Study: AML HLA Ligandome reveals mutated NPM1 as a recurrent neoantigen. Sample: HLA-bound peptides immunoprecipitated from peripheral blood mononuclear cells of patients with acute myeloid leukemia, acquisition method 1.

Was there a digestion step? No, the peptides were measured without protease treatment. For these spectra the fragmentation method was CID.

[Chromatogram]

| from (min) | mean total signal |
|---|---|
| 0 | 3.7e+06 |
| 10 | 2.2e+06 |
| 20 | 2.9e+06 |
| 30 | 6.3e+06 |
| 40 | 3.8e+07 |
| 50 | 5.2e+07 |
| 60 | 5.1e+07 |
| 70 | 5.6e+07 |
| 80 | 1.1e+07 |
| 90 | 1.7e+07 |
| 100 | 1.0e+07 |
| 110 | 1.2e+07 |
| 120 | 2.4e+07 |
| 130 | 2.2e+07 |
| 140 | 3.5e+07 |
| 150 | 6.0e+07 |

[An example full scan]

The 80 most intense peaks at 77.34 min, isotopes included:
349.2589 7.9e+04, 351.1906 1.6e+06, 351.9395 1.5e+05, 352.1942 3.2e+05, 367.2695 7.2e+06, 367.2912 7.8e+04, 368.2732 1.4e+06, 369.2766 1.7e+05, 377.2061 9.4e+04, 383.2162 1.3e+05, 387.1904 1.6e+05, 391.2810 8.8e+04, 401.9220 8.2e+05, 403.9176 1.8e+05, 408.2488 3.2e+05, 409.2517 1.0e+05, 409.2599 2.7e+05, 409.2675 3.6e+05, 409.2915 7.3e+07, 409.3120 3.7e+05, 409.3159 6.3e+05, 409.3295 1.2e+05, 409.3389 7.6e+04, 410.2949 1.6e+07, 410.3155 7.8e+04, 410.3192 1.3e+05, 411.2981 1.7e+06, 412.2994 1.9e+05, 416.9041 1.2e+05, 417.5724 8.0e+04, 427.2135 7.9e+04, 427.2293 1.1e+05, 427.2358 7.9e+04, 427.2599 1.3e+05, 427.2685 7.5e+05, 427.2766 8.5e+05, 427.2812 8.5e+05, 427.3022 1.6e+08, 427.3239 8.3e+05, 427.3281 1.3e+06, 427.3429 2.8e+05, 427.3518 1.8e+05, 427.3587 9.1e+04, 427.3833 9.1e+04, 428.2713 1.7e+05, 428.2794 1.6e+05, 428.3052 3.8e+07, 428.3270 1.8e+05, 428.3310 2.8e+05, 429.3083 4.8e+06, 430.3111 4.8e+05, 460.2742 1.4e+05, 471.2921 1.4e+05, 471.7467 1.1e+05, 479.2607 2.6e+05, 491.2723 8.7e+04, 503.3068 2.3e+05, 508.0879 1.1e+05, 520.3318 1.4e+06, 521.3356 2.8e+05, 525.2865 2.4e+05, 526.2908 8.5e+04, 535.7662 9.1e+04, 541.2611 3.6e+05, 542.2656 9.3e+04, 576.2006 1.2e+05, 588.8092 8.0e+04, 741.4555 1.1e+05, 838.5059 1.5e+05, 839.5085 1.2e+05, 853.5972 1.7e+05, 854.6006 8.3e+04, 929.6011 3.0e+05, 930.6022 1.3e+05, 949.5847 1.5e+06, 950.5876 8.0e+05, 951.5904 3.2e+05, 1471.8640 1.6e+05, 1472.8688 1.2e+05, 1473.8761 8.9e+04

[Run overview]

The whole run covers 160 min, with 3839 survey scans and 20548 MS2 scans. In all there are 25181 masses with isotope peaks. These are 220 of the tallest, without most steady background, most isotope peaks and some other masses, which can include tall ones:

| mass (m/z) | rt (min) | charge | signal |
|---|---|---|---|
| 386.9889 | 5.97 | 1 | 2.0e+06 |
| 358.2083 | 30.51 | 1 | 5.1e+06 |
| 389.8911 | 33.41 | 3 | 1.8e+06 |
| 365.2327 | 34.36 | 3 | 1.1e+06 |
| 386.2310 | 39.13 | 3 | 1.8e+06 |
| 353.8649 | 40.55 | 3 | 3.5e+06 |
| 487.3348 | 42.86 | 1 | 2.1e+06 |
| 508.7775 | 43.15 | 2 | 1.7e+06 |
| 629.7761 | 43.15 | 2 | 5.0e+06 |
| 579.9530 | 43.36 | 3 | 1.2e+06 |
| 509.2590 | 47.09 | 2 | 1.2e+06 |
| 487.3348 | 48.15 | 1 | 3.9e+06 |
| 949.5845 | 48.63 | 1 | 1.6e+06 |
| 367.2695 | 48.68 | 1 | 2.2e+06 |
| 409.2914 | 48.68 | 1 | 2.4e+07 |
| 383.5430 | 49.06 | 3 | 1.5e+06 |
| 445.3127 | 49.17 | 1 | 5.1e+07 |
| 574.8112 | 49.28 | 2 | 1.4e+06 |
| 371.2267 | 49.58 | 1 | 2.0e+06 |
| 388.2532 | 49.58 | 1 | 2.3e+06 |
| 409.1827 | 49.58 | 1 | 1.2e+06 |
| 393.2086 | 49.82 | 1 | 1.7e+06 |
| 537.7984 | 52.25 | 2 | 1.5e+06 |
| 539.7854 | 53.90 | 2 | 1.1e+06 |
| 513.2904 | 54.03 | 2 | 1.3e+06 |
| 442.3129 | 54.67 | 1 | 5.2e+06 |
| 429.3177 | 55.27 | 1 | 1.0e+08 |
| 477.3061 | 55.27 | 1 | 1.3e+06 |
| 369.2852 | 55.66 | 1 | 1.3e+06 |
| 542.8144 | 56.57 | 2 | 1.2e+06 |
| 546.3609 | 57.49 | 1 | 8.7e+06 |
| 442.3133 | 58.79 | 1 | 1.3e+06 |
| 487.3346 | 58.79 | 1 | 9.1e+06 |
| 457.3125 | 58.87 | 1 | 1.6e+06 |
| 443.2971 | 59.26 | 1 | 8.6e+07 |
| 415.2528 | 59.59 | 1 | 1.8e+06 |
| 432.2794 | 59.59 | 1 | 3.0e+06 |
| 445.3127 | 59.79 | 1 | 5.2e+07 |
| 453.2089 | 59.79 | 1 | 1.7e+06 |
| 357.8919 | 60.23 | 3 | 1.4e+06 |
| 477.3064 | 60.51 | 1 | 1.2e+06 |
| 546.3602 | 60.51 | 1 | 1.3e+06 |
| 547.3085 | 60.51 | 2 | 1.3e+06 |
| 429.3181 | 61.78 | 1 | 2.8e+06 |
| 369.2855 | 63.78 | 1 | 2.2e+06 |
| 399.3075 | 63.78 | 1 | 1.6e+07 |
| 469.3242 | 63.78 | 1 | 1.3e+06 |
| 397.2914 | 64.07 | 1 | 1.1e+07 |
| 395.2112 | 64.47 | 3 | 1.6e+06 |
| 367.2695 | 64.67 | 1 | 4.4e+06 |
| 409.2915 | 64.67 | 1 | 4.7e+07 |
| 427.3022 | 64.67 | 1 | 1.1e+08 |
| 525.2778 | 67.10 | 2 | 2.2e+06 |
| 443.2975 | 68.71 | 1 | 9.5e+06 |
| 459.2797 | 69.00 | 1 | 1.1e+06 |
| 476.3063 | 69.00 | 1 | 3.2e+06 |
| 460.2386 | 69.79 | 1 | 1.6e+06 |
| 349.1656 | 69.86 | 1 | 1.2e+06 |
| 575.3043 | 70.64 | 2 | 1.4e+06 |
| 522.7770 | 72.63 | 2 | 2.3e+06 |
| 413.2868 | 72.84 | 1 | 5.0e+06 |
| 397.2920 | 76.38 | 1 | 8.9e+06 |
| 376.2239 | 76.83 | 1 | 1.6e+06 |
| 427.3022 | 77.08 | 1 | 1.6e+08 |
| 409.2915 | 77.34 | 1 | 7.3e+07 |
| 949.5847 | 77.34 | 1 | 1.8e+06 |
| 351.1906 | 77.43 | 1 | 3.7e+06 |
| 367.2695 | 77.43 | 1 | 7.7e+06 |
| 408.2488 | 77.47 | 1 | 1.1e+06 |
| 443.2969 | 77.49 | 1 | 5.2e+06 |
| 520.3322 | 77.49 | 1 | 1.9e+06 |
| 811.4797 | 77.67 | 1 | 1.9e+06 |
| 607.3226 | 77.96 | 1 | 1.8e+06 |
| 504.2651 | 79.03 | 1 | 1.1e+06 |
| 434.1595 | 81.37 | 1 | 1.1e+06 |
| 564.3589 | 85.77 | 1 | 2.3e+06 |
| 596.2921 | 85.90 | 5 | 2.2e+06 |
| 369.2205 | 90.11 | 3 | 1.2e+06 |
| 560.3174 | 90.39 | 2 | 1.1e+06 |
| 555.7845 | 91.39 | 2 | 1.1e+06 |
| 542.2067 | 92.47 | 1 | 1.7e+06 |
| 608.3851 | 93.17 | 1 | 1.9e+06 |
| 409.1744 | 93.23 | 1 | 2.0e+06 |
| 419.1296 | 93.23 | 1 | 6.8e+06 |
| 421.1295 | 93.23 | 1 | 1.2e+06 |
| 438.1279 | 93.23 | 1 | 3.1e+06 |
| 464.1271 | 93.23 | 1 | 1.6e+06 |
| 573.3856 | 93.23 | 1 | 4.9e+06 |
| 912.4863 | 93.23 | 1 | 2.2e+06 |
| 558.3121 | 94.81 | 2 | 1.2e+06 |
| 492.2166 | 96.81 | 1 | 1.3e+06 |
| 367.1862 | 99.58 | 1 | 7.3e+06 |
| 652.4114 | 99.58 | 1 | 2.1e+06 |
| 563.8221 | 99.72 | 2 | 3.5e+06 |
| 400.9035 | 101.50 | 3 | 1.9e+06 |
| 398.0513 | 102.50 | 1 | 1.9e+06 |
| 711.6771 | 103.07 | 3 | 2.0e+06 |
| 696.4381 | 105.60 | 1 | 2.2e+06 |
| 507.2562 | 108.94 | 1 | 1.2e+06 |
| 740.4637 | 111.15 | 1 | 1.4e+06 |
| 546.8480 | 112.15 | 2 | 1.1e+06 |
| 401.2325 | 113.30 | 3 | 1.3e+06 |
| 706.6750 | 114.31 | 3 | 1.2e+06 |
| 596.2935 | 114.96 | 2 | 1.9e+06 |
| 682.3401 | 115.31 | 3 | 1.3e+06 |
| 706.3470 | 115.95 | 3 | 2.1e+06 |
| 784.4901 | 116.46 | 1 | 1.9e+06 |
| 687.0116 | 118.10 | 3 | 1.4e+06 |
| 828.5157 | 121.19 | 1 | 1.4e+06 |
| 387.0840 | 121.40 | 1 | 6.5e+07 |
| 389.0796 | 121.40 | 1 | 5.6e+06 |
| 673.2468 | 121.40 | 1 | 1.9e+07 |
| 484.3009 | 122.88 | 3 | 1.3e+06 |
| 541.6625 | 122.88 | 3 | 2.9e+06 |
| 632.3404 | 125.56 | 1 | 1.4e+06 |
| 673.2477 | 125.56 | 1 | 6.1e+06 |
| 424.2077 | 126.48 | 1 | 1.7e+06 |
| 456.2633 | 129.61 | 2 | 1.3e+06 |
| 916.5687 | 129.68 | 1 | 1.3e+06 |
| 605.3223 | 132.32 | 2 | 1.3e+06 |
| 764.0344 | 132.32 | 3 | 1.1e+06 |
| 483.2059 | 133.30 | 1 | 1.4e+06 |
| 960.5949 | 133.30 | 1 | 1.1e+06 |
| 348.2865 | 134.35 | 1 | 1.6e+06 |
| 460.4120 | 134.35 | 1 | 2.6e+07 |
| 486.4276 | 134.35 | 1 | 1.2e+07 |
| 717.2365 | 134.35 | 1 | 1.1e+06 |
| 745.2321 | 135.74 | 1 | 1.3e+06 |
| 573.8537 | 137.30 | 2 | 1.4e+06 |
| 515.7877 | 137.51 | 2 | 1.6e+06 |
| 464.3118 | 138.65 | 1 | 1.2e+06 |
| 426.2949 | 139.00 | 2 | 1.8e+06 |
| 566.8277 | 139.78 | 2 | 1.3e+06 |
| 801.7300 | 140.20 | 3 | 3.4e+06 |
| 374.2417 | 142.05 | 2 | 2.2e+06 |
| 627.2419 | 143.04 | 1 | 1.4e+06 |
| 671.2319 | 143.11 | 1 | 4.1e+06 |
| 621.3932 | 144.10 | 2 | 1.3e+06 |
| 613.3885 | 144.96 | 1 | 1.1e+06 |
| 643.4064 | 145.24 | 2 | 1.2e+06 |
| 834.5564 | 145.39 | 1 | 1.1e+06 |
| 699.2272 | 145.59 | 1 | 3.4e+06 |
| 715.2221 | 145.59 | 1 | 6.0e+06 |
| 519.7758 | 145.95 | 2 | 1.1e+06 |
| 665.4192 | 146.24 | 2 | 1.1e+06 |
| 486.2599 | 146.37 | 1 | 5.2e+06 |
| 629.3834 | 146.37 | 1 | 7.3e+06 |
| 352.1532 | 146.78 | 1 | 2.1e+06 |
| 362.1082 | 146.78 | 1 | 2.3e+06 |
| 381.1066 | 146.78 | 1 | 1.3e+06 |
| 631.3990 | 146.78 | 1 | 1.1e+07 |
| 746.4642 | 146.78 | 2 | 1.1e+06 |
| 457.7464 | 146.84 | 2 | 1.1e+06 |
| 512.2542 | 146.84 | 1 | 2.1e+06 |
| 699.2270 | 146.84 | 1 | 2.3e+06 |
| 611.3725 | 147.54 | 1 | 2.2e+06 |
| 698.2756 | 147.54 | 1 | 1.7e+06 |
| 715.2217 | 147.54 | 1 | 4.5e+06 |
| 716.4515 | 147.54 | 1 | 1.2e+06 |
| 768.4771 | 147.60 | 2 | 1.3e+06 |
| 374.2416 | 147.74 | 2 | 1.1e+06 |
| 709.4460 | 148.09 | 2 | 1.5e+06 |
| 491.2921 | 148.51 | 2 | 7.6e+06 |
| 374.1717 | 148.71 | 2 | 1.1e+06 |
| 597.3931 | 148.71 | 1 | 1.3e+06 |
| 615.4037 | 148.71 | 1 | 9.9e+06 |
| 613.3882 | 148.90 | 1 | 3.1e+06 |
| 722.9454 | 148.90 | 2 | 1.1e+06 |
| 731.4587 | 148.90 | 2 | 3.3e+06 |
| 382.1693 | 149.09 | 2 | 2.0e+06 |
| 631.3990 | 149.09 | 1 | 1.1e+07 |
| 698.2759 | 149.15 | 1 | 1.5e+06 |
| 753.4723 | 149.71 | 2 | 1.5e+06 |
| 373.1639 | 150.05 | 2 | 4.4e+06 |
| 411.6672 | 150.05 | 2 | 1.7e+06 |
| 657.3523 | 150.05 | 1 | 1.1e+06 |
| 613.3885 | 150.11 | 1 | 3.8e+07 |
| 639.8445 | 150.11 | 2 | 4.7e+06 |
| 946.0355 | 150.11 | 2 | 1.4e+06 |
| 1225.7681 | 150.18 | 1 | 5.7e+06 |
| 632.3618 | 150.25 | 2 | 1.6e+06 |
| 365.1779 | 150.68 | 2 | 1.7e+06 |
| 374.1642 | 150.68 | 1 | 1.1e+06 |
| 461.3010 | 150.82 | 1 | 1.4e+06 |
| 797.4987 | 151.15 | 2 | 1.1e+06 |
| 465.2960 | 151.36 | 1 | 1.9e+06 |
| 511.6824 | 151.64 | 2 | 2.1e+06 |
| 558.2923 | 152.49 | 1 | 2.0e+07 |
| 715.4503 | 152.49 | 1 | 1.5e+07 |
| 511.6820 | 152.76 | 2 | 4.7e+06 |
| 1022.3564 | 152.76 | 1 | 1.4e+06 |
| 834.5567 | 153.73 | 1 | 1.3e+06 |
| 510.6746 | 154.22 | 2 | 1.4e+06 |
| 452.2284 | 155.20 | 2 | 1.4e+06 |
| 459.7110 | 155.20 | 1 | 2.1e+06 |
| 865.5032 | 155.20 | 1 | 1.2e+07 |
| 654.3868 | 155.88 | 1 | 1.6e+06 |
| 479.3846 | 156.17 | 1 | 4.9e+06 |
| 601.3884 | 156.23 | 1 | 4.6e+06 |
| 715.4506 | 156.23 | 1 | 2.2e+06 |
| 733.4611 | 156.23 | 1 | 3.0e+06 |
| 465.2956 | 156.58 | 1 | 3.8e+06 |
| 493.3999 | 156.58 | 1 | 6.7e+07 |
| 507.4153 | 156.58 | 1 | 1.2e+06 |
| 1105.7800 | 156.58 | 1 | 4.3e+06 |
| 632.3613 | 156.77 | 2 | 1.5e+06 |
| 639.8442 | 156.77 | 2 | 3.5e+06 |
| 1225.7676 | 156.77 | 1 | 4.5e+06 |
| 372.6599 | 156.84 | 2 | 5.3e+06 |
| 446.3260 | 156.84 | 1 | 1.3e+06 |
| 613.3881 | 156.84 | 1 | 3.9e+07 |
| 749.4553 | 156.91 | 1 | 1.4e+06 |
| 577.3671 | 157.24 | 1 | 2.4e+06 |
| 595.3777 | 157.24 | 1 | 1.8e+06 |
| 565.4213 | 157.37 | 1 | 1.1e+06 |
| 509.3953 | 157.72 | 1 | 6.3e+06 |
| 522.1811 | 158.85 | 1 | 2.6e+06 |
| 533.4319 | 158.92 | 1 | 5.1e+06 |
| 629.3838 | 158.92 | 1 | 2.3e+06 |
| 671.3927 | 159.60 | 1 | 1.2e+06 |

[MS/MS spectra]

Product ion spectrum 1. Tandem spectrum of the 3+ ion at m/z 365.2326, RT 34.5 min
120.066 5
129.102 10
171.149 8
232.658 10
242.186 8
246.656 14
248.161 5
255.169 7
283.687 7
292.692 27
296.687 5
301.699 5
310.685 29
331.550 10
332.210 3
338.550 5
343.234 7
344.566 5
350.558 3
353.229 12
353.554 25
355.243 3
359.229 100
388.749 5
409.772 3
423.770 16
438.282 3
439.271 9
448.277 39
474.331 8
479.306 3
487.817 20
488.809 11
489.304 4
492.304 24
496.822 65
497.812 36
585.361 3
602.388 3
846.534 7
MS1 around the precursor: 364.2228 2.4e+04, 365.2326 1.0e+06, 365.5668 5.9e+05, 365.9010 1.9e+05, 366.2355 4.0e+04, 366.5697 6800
Peak annotations:
120.066 → y1
248.161 → y2
474.331 → y4
602.388 → y5
301.699 → y5^2+
448.277 → y7^2+
497.812 → y8^2+
332.210 → y8^3+
355.243 → b3
492.304 → b4
246.656 → b4^2+
310.685 → b5^2+
846.534 → b7
423.770 → b7^2+
487.817 → b8^2+
343.234 → y3-H2O
585.361 → y5-NH3
292.692 → y5-H2O^2+
439.271 → y7-H2O^2+
488.809 → y8-H2O^2+
489.304 → y8-NH3^2+
479.306 → b8-NH3^2+
171.149 → a2
359.229 → prec-H2O^3+
242.186 → int(LK)
First choice: VVRHQLLKT (0.99)

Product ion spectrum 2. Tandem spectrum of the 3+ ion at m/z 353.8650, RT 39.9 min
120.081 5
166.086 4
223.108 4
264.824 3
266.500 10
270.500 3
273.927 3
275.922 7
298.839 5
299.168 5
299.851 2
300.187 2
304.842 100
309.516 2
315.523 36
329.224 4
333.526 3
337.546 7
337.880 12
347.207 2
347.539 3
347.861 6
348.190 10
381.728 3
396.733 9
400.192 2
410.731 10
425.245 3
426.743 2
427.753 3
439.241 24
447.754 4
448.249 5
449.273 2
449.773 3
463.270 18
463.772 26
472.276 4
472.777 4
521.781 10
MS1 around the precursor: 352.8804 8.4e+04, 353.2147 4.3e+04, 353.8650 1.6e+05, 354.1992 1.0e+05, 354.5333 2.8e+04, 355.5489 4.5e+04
Peak annotations:
166.086 → y1
223.108 → y2
472.777 → y8^2+
315.523 → y8^3+
447.754 → b8^2+
410.731 → b7-NH3^2+
439.241 → b8-NH3^2+
347.861 → prec-H2O^3+
348.190 → prec-NH3^3+
120.081 → F immonium
First choice: DRRGRPVGF (0.90)

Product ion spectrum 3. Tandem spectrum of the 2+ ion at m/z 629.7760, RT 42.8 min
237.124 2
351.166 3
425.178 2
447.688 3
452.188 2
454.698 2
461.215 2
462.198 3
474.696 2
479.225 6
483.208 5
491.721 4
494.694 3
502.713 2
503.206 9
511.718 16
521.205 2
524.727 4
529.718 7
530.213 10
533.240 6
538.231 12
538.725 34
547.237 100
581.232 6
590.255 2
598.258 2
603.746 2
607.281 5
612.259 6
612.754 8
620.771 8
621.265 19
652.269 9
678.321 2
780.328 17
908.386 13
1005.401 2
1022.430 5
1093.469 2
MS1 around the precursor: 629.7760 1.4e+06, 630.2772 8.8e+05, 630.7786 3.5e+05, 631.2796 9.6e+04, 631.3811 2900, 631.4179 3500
Peak annotations:
237.124 → y2
351.166 → y3
479.225 → y4
607.281 → y5
678.321 → y6
452.188 → b4
581.232 → b5
652.269 → b6
780.328 → b7
908.386 → b8
454.698 → b8^2+
1022.430 → b9
511.718 → b9^2+
1093.469 → b10
547.237 → b10^2+
461.215 → y4-H2O
462.198 → y4-NH3
590.255 → y5-NH3
1005.401 → b9-NH3
502.713 → b9-H2O^2+
503.206 → b9-NH3^2+
538.231 → b10-H2O^2+
538.725 → b10-NH3^2+
620.771 → prec-H2O^2+
621.265 → prec-NH3^2+
First choice: AQHDEAQQNAF (0.99)

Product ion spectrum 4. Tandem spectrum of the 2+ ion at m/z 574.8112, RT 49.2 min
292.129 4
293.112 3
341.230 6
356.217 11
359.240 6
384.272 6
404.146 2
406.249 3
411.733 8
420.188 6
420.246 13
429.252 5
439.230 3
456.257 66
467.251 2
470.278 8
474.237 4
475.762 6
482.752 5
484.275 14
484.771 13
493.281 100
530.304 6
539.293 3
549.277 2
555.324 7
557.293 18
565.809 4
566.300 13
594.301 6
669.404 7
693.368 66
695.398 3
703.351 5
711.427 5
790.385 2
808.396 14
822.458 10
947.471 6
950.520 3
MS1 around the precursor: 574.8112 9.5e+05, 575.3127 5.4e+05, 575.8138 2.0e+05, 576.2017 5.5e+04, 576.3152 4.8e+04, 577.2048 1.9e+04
Peak annotations:
594.301 → y4
693.368 → y5
808.396 → y6
482.752 → y7^2+
539.293 → y8^2+
341.230 → b3
456.257 → b4
555.324 → b5
711.427 → b6
356.217 → b6^2+
420.246 → b7^2+
484.275 → b8^2+
292.129 → y2-H2O
293.112 → y2-NH3
420.188 → y3-H2O
790.385 → y6-H2O
947.471 → y7-NH3
474.237 → y7-NH3^2+
439.230 → b4-NH3
822.458 → b7-NH3
411.733 → b7-NH3^2+
950.520 → b8-NH3
475.762 → b8-NH3^2+
565.809 → prec-H2O^2+
566.300 → prec-NH3^2+
First choice: ALRDVRQQY (0.99)

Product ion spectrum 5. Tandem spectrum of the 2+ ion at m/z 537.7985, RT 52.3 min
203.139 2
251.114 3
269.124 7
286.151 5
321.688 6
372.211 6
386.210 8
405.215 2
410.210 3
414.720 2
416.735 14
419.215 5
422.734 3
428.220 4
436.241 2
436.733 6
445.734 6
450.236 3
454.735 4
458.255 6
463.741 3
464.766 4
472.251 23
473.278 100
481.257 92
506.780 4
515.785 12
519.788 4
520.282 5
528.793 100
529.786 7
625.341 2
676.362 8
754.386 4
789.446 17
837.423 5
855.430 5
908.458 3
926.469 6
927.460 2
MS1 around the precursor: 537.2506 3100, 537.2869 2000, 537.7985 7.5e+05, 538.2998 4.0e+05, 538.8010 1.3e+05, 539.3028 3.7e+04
Peak annotations:
203.139 → y2
676.362 → y6
789.446 → y7
473.278 → y8^2+
286.151 → b2
321.688 → b5^2+
386.210 → b6^2+
436.733 → b7^2+
472.251 → b8^2+
464.766 → y8-NH3^2+
269.124 → b2-NH3
625.341 → b5-NH3
754.386 → b6-NH3
855.430 → b7-NH3
428.220 → b7-NH3^2+
926.469 → b8-NH3
463.741 → b8-NH3^2+
528.793 → prec-H2O^2+
First choice: ERLSRETAL (0.99)

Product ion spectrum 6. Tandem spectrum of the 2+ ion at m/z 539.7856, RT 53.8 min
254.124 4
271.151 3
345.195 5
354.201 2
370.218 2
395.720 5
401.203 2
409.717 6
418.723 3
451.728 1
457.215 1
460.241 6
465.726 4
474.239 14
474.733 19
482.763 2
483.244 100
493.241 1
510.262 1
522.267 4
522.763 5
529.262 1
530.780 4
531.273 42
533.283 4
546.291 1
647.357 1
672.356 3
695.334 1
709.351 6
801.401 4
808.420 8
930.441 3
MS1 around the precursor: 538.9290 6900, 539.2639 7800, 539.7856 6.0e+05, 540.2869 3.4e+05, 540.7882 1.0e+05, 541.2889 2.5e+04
Peak annotations:
546.291 → y4
709.351 → y5
808.420 → y6
482.763 → y7^2+
271.151 → b2
370.218 → b3
533.283 → b4
345.195 → b5^2+
409.717 → b6^2+
474.239 → b7^2+
529.262 → y4-NH3
254.124 → b2-NH3
672.356 → b5-NH3
801.401 → b6-NH3
401.203 → b6-NH3^2+
930.441 → b7-NH3
465.726 → b7-NH3^2+
530.780 → prec-H2O^2+
531.273 → prec-NH3^2+
First choice: NRVYREEL (0.99)

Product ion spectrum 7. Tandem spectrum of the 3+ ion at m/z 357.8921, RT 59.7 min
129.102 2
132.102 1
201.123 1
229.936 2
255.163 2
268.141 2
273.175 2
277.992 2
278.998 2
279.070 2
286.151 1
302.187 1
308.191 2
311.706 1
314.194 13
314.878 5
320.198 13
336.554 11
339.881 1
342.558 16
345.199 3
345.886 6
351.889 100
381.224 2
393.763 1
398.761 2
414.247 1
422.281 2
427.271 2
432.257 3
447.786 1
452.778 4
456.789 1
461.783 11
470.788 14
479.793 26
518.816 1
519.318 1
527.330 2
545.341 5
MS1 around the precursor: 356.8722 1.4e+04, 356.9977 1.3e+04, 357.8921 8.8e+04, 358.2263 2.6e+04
Peak annotations:
132.102 → y1
432.257 → y4
545.341 → y5
273.175 → y5^2+
393.763 → y7^2+
314.878 → y8^3+
286.151 → b2
527.330 → b4
398.761 → b6^2+
427.271 → b7^2+
470.788 → b8^2+
201.123 → y2-H2O
414.247 → y4-H2O
268.141 → b2-H2O
381.224 → b3-H2O
255.163 → b4-H2O^2+
311.706 → b5-H2O^2+
461.783 → b8-H2O^2+
351.889 → prec-H2O^3+
First choice: ERLKIRGSL (0.99)

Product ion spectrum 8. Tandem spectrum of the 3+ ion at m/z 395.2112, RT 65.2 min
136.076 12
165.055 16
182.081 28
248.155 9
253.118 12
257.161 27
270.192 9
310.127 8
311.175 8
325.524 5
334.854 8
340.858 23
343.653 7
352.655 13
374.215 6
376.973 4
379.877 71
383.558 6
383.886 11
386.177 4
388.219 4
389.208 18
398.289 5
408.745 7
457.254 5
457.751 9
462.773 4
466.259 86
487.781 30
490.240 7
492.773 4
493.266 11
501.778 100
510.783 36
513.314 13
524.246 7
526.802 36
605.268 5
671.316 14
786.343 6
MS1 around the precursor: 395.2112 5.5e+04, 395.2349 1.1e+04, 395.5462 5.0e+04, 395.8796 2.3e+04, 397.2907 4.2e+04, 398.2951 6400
Peak annotations:
182.081 → y1
253.118 → y2
524.246 → y4
671.316 → y5
786.343 → y6
270.192 → b2
398.289 → b3
513.314 → b4
257.161 → b4^2+
408.745 → b6^2+
466.259 → b7^2+
501.778 → b8^2+
248.155 → b4-H2O^2+
457.254 → b7-H2O^2+
457.751 → b7-NH3^2+
492.773 → b8-H2O^2+
493.266 → b8-NH3^2+
389.208 → prec-H2O^3+
490.240 → int(FRDA)
136.076 → Y immonium
First choice: RLKDFRDAY (0.99)

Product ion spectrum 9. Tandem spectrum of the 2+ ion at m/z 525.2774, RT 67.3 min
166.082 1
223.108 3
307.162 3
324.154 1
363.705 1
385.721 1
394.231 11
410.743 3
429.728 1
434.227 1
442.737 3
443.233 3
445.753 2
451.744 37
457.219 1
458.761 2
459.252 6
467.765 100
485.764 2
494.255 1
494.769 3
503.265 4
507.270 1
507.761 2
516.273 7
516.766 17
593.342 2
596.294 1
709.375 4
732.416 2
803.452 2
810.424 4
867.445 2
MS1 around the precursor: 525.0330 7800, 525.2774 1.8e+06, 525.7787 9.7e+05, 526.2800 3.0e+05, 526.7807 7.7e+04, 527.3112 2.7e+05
Peak annotations:
223.108 → y2
324.154 → y3
593.342 → y5
410.743 → y7^2+
467.765 → y8^2+
457.219 → b4
307.162 → b5^2+
363.705 → b6^2+
442.737 → b8^2+
732.416 → y6-NH3
803.452 → y7-NH3
458.761 → y8-H2O^2+
459.252 → y8-NH3^2+
596.294 → b5-NH3
709.375 → b6-NH3
810.424 → b7-NH3
867.445 → b8-NH3
434.227 → b8-NH3^2+
516.273 → prec-H2O^2+
516.766 → prec-NH3^2+
First choice: DNARRLTGF (0.99)

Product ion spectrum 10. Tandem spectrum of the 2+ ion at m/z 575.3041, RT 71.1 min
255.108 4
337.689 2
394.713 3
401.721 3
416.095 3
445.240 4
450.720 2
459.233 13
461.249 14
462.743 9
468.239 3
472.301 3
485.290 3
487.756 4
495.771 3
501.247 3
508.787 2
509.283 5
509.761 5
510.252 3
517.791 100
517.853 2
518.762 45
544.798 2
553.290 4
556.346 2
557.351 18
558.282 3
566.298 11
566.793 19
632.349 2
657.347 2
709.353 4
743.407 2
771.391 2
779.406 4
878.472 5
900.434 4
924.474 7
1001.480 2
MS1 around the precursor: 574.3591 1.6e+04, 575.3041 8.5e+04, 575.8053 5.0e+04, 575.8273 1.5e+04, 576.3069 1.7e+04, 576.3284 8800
Peak annotations:
779.406 → y6
878.472 → y7
517.791 → y8^2+
337.689 → b5^2+
394.713 → b6^2+
459.233 → b7^2+
509.761 → b8^2+
508.787 → y8-H2O^2+
509.283 → y8-NH3^2+
255.108 → b2-NH3
501.247 → b4-NH3
657.347 → b5-NH3
771.391 → b6-NH3
900.434 → b7-NH3
450.720 → b7-NH3^2+
1001.480 → b8-NH3
566.298 → prec-H2O^2+
566.793 → prec-NH3^2+
First choice: DRVFRNETL (0.99)

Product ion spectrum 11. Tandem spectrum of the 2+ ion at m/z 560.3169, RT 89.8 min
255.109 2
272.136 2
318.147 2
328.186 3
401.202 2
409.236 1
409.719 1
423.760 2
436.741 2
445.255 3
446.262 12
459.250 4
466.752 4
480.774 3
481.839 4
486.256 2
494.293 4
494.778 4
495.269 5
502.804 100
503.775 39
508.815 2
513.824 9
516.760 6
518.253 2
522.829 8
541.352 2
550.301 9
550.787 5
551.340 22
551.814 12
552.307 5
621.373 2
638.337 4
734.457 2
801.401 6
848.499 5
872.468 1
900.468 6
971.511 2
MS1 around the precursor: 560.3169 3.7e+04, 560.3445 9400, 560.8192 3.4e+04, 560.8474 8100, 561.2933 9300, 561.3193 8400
Peak annotations:
621.373 → y5
734.457 → y6
848.499 → y7
502.804 → y8^2+
272.136 → b2
328.186 → b5^2+
409.719 → b6^2+
459.250 → b7^2+
494.293 → y8-NH3^2+
255.109 → b2-NH3
638.337 → b5-NH3
801.401 → b6-NH3
401.202 → b6-NH3^2+
900.468 → b7-NH3
971.511 → b8-NH3
486.256 → b8-NH3^2+
First choice: DRNIRYVAL (0.99)

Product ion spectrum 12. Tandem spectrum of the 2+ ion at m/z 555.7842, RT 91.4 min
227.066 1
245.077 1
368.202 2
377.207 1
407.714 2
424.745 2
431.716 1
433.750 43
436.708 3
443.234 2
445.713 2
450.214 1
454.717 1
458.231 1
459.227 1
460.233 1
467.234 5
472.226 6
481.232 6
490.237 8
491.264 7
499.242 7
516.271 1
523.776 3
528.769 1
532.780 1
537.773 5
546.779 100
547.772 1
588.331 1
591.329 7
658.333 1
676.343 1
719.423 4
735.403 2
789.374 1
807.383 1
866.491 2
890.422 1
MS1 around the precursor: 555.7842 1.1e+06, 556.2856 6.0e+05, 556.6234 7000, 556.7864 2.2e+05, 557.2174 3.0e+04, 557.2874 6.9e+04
Peak annotations:
591.329 → y5
719.423 → y6
866.491 → y7
433.750 → y7^2+
491.264 → y8^2+
245.077 → b2
676.343 → b5
807.383 → b6
454.717 → b7^2+
490.237 → b8^2+
424.745 → y7-H2O^2+
227.066 → b2-H2O
658.333 → b5-H2O
789.374 → b6-H2O
890.422 → b7-H2O
445.713 → b7-H2O^2+
481.232 → b8-H2O^2+
546.779 → prec-H2O^2+
460.233 → int(RMTA)
First choice: EDFKRMTAL (0.99)

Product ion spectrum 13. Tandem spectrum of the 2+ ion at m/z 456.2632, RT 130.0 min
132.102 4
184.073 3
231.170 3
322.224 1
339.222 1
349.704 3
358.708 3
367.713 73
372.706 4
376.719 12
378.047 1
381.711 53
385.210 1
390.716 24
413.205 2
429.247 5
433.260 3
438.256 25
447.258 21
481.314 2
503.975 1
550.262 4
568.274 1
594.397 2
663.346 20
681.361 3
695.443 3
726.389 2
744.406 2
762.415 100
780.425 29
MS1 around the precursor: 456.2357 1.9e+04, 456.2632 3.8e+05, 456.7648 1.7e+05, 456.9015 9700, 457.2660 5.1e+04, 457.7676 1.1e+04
Peak annotations:
132.102 → y1
231.170 → y2
481.314 → y4
594.397 → y5
695.443 → y6
568.274 → b5
681.361 → b6
780.425 → b7
390.716 → b7^2+
339.222 → y6-H2O^2+
413.205 → b4-H2O
550.262 → b5-H2O
663.346 → b6-H2O
762.415 → b7-H2O
381.711 → b7-H2O^2+
447.258 → prec-H2O^2+
First choice: ESTLHLVL (0.99)

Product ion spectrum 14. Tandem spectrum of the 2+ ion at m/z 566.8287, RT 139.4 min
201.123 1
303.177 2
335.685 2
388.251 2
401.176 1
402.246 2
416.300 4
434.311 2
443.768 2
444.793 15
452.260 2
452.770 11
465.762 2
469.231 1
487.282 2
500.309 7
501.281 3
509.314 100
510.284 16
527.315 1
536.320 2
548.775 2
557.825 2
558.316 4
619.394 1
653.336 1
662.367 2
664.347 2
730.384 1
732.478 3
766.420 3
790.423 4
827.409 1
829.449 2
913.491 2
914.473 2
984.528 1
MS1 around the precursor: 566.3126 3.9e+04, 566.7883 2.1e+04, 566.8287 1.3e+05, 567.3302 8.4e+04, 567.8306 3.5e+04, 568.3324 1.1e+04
Peak annotations:
619.394 → y5
732.478 → y6
444.793 → y7^2+
509.314 → y8^2+
401.176 → b3
335.685 → b5^2+
465.762 → b7^2+
501.281 → b8^2+
500.309 → y8-H2O^2+
653.336 → b5-NH3
766.420 → b6-NH3
913.491 → b7-NH3
984.528 → b8-NH3
557.825 → prec-H2O^2+
558.316 → prec-NH3^2+
First choice: DERLRIFAL (0.99)

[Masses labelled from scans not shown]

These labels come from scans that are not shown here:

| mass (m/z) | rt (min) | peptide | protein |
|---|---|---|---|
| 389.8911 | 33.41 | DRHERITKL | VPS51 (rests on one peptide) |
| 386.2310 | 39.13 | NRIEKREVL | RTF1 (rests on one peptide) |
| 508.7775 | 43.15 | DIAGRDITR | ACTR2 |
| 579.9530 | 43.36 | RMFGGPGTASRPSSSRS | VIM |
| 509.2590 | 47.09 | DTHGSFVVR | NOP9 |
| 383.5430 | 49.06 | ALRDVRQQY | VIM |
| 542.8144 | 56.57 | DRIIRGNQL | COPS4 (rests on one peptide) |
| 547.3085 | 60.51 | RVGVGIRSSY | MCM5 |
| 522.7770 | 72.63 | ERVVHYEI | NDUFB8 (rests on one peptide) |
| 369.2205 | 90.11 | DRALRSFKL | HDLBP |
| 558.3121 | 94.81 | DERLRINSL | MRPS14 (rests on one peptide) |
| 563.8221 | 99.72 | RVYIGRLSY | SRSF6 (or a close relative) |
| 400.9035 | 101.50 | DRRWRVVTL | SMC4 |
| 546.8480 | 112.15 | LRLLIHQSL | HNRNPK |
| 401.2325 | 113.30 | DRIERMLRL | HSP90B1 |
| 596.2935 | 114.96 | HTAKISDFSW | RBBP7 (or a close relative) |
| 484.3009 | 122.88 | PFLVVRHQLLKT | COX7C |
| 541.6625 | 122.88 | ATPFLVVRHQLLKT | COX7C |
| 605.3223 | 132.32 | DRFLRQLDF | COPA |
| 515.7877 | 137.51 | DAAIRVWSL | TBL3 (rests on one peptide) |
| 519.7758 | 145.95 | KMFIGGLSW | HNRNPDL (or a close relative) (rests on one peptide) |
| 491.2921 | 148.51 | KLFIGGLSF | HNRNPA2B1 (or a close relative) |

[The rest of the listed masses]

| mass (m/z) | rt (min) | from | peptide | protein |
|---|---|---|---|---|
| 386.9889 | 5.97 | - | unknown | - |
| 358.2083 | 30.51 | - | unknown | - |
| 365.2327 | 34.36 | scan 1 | VVRHQLLKT | COX7C |
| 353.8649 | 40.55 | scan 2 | DRRGRPVGF | HNRNPK |
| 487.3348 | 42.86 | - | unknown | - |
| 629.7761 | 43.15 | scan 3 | AQHDEAQQNAF | spa of Staphylococcus aureus, a contaminant |
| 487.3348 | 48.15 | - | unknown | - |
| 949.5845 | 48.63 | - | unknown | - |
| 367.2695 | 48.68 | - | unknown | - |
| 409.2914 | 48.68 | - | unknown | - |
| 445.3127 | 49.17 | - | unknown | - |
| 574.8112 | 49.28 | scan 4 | ALRDVRQQY | VIM |
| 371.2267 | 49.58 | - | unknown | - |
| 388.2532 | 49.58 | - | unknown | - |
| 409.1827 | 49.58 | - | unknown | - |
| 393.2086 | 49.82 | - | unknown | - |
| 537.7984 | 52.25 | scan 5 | ERLSRETAL | STAT5A (or a close relative) |
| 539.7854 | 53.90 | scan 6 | NRVYREEL | ANXA1 |
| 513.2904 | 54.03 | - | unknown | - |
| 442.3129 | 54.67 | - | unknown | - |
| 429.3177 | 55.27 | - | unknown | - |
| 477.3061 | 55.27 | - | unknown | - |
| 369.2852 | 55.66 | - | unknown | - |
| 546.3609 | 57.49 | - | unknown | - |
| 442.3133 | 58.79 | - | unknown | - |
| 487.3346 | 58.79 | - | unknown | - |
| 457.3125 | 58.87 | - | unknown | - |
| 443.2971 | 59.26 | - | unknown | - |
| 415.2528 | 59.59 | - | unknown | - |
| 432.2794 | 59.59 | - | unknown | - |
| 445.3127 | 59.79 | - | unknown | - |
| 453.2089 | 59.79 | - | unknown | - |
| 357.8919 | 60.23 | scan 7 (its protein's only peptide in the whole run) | ERLKIRGSL | RPS25 (rests on one peptide) |
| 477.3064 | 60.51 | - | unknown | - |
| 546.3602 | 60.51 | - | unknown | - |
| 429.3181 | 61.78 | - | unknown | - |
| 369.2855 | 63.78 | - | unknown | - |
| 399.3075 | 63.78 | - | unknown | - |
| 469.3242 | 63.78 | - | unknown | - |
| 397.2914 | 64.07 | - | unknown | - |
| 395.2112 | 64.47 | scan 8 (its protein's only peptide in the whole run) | RLKDFRDAY | CLCN7 (rests on one peptide) |
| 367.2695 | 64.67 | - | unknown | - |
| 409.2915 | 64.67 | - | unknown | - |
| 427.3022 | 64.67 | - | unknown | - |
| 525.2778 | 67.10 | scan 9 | DNARRLTGF | GLUL |
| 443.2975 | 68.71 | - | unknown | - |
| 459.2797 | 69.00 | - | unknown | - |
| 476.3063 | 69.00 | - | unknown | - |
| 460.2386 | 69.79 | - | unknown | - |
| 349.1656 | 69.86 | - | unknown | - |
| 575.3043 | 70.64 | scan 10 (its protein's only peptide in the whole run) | DRVFRNETL | FARSA (rests on one peptide) |
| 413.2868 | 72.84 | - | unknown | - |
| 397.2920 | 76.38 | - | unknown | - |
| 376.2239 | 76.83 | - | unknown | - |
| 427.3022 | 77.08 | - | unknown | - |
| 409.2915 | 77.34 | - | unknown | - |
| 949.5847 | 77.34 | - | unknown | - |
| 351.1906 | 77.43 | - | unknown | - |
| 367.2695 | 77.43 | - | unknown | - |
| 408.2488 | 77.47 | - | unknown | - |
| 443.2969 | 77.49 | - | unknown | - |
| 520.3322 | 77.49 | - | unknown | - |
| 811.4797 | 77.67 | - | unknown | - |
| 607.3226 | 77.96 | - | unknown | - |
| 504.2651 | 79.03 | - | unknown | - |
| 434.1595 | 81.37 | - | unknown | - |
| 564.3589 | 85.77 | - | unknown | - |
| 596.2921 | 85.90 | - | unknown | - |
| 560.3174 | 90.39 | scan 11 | DRNIRYVAL | AP1G2 |
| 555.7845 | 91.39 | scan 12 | EDFKRMTAL | CPT1A |
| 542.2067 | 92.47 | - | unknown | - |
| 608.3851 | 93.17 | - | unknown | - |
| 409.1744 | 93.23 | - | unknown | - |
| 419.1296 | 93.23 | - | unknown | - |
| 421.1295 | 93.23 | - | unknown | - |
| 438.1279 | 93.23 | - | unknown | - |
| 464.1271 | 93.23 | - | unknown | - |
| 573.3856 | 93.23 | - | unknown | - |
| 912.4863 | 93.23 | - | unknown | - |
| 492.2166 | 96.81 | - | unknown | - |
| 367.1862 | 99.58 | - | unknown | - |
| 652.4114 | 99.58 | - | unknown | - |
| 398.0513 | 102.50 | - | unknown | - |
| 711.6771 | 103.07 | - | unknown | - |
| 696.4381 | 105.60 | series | probably an ethoxylated polymer, one of a series with steps of C2H4O | - |
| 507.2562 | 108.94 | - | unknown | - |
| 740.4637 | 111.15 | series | probably an ethoxylated polymer, one of a series with steps of C2H4O | - |
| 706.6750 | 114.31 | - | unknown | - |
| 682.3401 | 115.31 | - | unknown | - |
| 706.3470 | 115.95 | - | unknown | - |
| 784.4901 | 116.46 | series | probably an ethoxylated polymer, one of a series with steps of C2H4O | - |
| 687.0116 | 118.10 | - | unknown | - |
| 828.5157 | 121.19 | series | probably an ethoxylated polymer, one of a series with steps of C2H4O | - |
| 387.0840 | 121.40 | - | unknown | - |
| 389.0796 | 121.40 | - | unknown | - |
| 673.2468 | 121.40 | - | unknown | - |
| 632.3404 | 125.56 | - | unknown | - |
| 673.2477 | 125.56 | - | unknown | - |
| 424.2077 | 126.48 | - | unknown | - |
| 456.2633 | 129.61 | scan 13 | ESTLHLVL | UBA52 (or a close relative) |
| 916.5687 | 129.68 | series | probably an ethoxylated polymer, one of a series with steps of C2H4O | - |
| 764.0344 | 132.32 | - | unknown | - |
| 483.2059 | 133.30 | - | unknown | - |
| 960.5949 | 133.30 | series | probably an ethoxylated polymer, one of a series with steps of C2H4O | - |
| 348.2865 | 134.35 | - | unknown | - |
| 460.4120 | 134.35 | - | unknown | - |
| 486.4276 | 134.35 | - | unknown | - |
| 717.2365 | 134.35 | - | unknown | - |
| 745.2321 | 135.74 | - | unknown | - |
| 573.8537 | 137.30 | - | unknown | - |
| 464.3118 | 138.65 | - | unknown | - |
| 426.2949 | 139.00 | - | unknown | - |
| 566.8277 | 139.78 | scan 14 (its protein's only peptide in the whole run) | DERLRIFAL | NUP98 (rests on one peptide) |
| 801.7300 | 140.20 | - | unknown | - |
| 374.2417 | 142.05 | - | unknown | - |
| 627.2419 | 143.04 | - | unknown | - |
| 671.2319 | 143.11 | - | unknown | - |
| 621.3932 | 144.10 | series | probably an ethoxylated polymer, one of a series with steps of C2H4O | - |
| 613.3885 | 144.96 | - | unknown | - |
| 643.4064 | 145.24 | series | probably an ethoxylated polymer, one of a series with steps of C2H4O | - |
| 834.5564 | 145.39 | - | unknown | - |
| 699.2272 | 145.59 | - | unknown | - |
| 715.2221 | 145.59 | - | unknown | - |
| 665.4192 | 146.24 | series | probably an ethoxylated polymer, one of a series with steps of C2H4O | - |
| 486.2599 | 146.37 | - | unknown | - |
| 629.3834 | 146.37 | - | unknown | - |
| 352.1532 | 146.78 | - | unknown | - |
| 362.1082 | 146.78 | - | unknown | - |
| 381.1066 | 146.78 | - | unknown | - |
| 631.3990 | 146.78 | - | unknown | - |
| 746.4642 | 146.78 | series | probably an ethoxylated polymer, one of a series with steps of C2H4O | - |
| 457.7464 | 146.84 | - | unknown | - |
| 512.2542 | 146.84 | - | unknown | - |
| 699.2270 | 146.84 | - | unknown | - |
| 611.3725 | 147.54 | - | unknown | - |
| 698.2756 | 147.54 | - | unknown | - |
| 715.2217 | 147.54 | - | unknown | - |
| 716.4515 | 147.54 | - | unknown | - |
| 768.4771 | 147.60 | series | probably an ethoxylated polymer, one of a series with steps of C2H4O | - |
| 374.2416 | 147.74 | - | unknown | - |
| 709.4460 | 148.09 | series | probably an ethoxylated polymer, one of a series with steps of C2H4O | - |
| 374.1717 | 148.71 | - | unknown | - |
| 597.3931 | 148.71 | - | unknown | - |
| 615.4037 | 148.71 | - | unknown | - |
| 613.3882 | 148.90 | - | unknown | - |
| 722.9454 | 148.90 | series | probably an ethoxylated polymer, one of a series with steps of C2H4O | - |
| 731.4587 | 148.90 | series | probably an ethoxylated polymer, one of a series with steps of C2H4O | - |
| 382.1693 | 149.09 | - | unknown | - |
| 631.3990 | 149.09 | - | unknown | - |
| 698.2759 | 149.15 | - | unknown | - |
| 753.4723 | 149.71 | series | probably an ethoxylated polymer, one of a series with steps of C2H4O | - |
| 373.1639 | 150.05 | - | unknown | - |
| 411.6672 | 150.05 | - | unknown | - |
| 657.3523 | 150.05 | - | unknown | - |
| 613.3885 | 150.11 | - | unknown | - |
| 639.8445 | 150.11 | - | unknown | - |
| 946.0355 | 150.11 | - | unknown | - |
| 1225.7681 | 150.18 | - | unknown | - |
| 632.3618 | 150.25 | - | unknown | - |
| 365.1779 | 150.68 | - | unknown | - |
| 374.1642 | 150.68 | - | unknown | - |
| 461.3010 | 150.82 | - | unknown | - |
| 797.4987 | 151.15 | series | probably an ethoxylated polymer, one of a series with steps of C2H4O | - |
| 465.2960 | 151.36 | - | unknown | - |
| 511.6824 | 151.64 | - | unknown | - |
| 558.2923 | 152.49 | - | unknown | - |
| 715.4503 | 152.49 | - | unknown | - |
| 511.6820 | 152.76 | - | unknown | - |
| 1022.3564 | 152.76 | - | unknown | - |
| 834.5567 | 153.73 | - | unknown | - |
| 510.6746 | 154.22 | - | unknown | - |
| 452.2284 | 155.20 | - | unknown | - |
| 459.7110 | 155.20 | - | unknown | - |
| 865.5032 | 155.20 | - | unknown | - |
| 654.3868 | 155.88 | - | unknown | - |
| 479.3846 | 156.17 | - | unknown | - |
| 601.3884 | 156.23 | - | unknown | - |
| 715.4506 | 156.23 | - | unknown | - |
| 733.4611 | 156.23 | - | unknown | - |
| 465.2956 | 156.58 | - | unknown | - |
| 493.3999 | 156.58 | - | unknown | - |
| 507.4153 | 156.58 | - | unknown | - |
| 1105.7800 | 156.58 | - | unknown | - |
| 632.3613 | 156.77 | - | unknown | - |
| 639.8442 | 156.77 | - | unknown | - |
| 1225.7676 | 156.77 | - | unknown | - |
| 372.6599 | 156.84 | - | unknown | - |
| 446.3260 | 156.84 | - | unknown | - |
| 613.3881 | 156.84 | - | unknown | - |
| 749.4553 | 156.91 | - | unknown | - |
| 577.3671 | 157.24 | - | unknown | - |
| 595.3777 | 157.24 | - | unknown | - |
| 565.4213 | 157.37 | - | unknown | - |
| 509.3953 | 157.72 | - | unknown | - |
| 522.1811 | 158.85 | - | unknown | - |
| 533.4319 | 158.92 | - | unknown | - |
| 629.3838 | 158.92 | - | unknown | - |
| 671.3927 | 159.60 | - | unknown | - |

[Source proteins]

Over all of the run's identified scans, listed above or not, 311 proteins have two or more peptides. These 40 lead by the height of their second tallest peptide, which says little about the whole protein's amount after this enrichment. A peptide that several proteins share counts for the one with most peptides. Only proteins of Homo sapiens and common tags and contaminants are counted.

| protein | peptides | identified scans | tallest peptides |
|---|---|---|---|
| Cytochrome c oxidase subunit 7C, mitochondrial (COX7C, P15954) | 5 | 23 | 2.9e+06 1.3e+06 1.1e+06 |
| Vimentin (VIM, P08670) | 42 | 143 | 1.5e+06 1.2e+06 8.2e+05 |
| Heterogeneous nuclear ribonucleoprotein K (HNRNPK, P61978) | 3 | 17 | 3.5e+06 1.1e+06 1.6e+05 |
| Immunoglobulin G-binding protein A (spa, P38507, Staphylococcus aureus), a common contaminant | 15 | 44 | 5.0e+06 4.4e+05 2.5e+05 |
| Protein fem-1 homolog B (FEM1B, Q9UK73) | 2 | 6 | 4.3e+05 4.1e+05 |
| General transcription factor II-I (GTF2I, P78347) | 2 | 15 | 2.2e+06 3.8e+05 |
| WD repeat-containing protein 18 (WDR18, Q9BV38) | 2 | 6 | 4.9e+05 3.4e+05 |
| Heterogeneous nuclear ribonucleoproteins A2/B1 (HNRNPA2B1, P22626) | 5 | 14 | 7.6e+06 3.3e+05 5.3e+04 |
| Protein diaphanous homolog 1 (DIAPH1, O60610) | 2 | 8 | 3.5e+05 2.8e+05 |
| ATP-dependent RNA helicase DDX42 (DDX42, Q86XP3) | 2 | 5 | 3.8e+05 2.8e+05 |
| Histone H3.1 (H3C1, P68431) (or a close relative) | 6 | 15 | 2.9e+05 2.6e+05 1.6e+05 |
| Catenin beta-1 (CTNNB1, P35222) | 4 | 13 | 7.3e+05 2.6e+05 8.2e+04 |
| Guanine nucleotide-binding protein G(s) subunit alpha isoforms short (GNAS, P63092) | 4 | 7 | 4.4e+05 2.3e+05 8.1e+04 |
| Cytochrome c oxidase subunit 7A2, mitochondrial (COX7A2, P14406) | 2 | 5 | 3.9e+05 2.2e+05 |
| Carnitine O-palmitoyltransferase 1, liver isoform (CPT1A, P50416) | 3 | 15 | 1.1e+06 2.1e+05 4.6e+04 |
| Septin-7 (SEPTIN7, Q16181) | 3 | 9 | 3.1e+05 2.1e+05 1.9e+05 |
| Endoplasmin (HSP90B1, P14625) | 3 | 15 | 1.3e+06 2.0e+05 1.6e+05 |
| Protein spinster homolog 3 (SPNS3, Q6ZMD2) | 2 | 7 | 5.1e+05 2.0e+05 |
| Thioredoxin-interacting protein (TXNIP, Q9H3M7) | 4 | 13 | 2.4e+05 1.8e+05 5.9e+04 |
| Protein Atg16l2 (ATG16L2, Q8NAA4) | 2 | 10 | 3.7e+05 1.8e+05 |
| U5 small nuclear ribonucleoprotein 200 kDa helicase (SNRNP200, O75643) | 6 | 22 | 6.9e+05 1.7e+05 1.0e+05 |
| DNA replication licensing factor MCM5 (MCM5, P33992) | 3 | 10 | 1.3e+06 1.7e+05 1.9e+04 |
| DNA topoisomerase 2-beta (TOP2B, Q02880) | 3 | 7 | 2.2e+05 1.6e+05 1.5e+05 |
| Vacuolar protein sorting-associated protein 16 homolog (VPS16, Q9H269) | 3 | 9 | 2.5e+05 1.3e+05 1.3e+05 |
| Tubulin beta chain (TUBB, P07437) (or a close relative) | 5 | 7 | 1.4e+05 1.3e+05 3.5e+04 |
| Nuclear factor of activated T-cells, cytoplasmic 3 (NFATC3, Q12968) | 2 | 7 | 1.5e+05 1.3e+05 |
| Cytochrome c oxidase subunit 2 (MT-CO2, P00403) | 2 | 6 | 6.0e+05 1.3e+05 |
| SWI/SNF-related matrix-associated actin-dependent regulator of chromatin subfamily A member 5 (SMARCA5, O60264) | 3 | 9 | 1.6e+05 1.2e+05 4.5e+04 |
| Nucleolar protein 9 (NOP9, Q86U38) | 2 | 9 | 1.2e+06 1.2e+05 |
| Ras-related C3 botulinum toxin substrate 2 (RAC2, P15153) | 2 | 9 | 4.0e+05 1.2e+05 |
| Eukaryotic initiation factor 4A-I (EIF4A1, P60842) (or a close relative) | 3 | 7 | 5.6e+05 1.2e+05 2.9e+04 |
| Unconventional myosin-XVIIIa (MYO18A, Q92614) | 3 | 7 | 3.1e+05 1.2e+05 0 |
| Pre-mRNA-processing factor 19 (PRPF19, Q9UMS4) | 2 | 6 | 1.9e+05 1.2e+05 |
| Protein KRI1 homolog (KRI1, Q8N9T8) | 2 | 5 | 2.5e+05 1.2e+05 |
| Zinc finger MIZ domain-containing protein 1 (ZMIZ1, Q9ULJ6) | 2 | 4 | 2.0e+05 1.2e+05 |
| Annexin A1 (ANXA1, P04083) | 2 | 3 | 1.1e+06 1.2e+05 |
| Splicing factor, proline- and glutamine-rich (SFPQ, P23246) | 6 | 18 | 1.6e+05 1.1e+05 8.3e+04 |
| Large ribosomal subunit protein eL13 (RPL13, P26373) | 4 | 12 | 1.7e+05 1.1e+05 5.0e+04 |
| DNA replication licensing factor MCM2 (MCM2, P49736) | 3 | 12 | 3.7e+05 1.1e+05 4.3e+04 |
| Proteasome subunit beta type-10 (PSMB10, P40306) | 2 | 12 | 3.3e+05 1.1e+05 |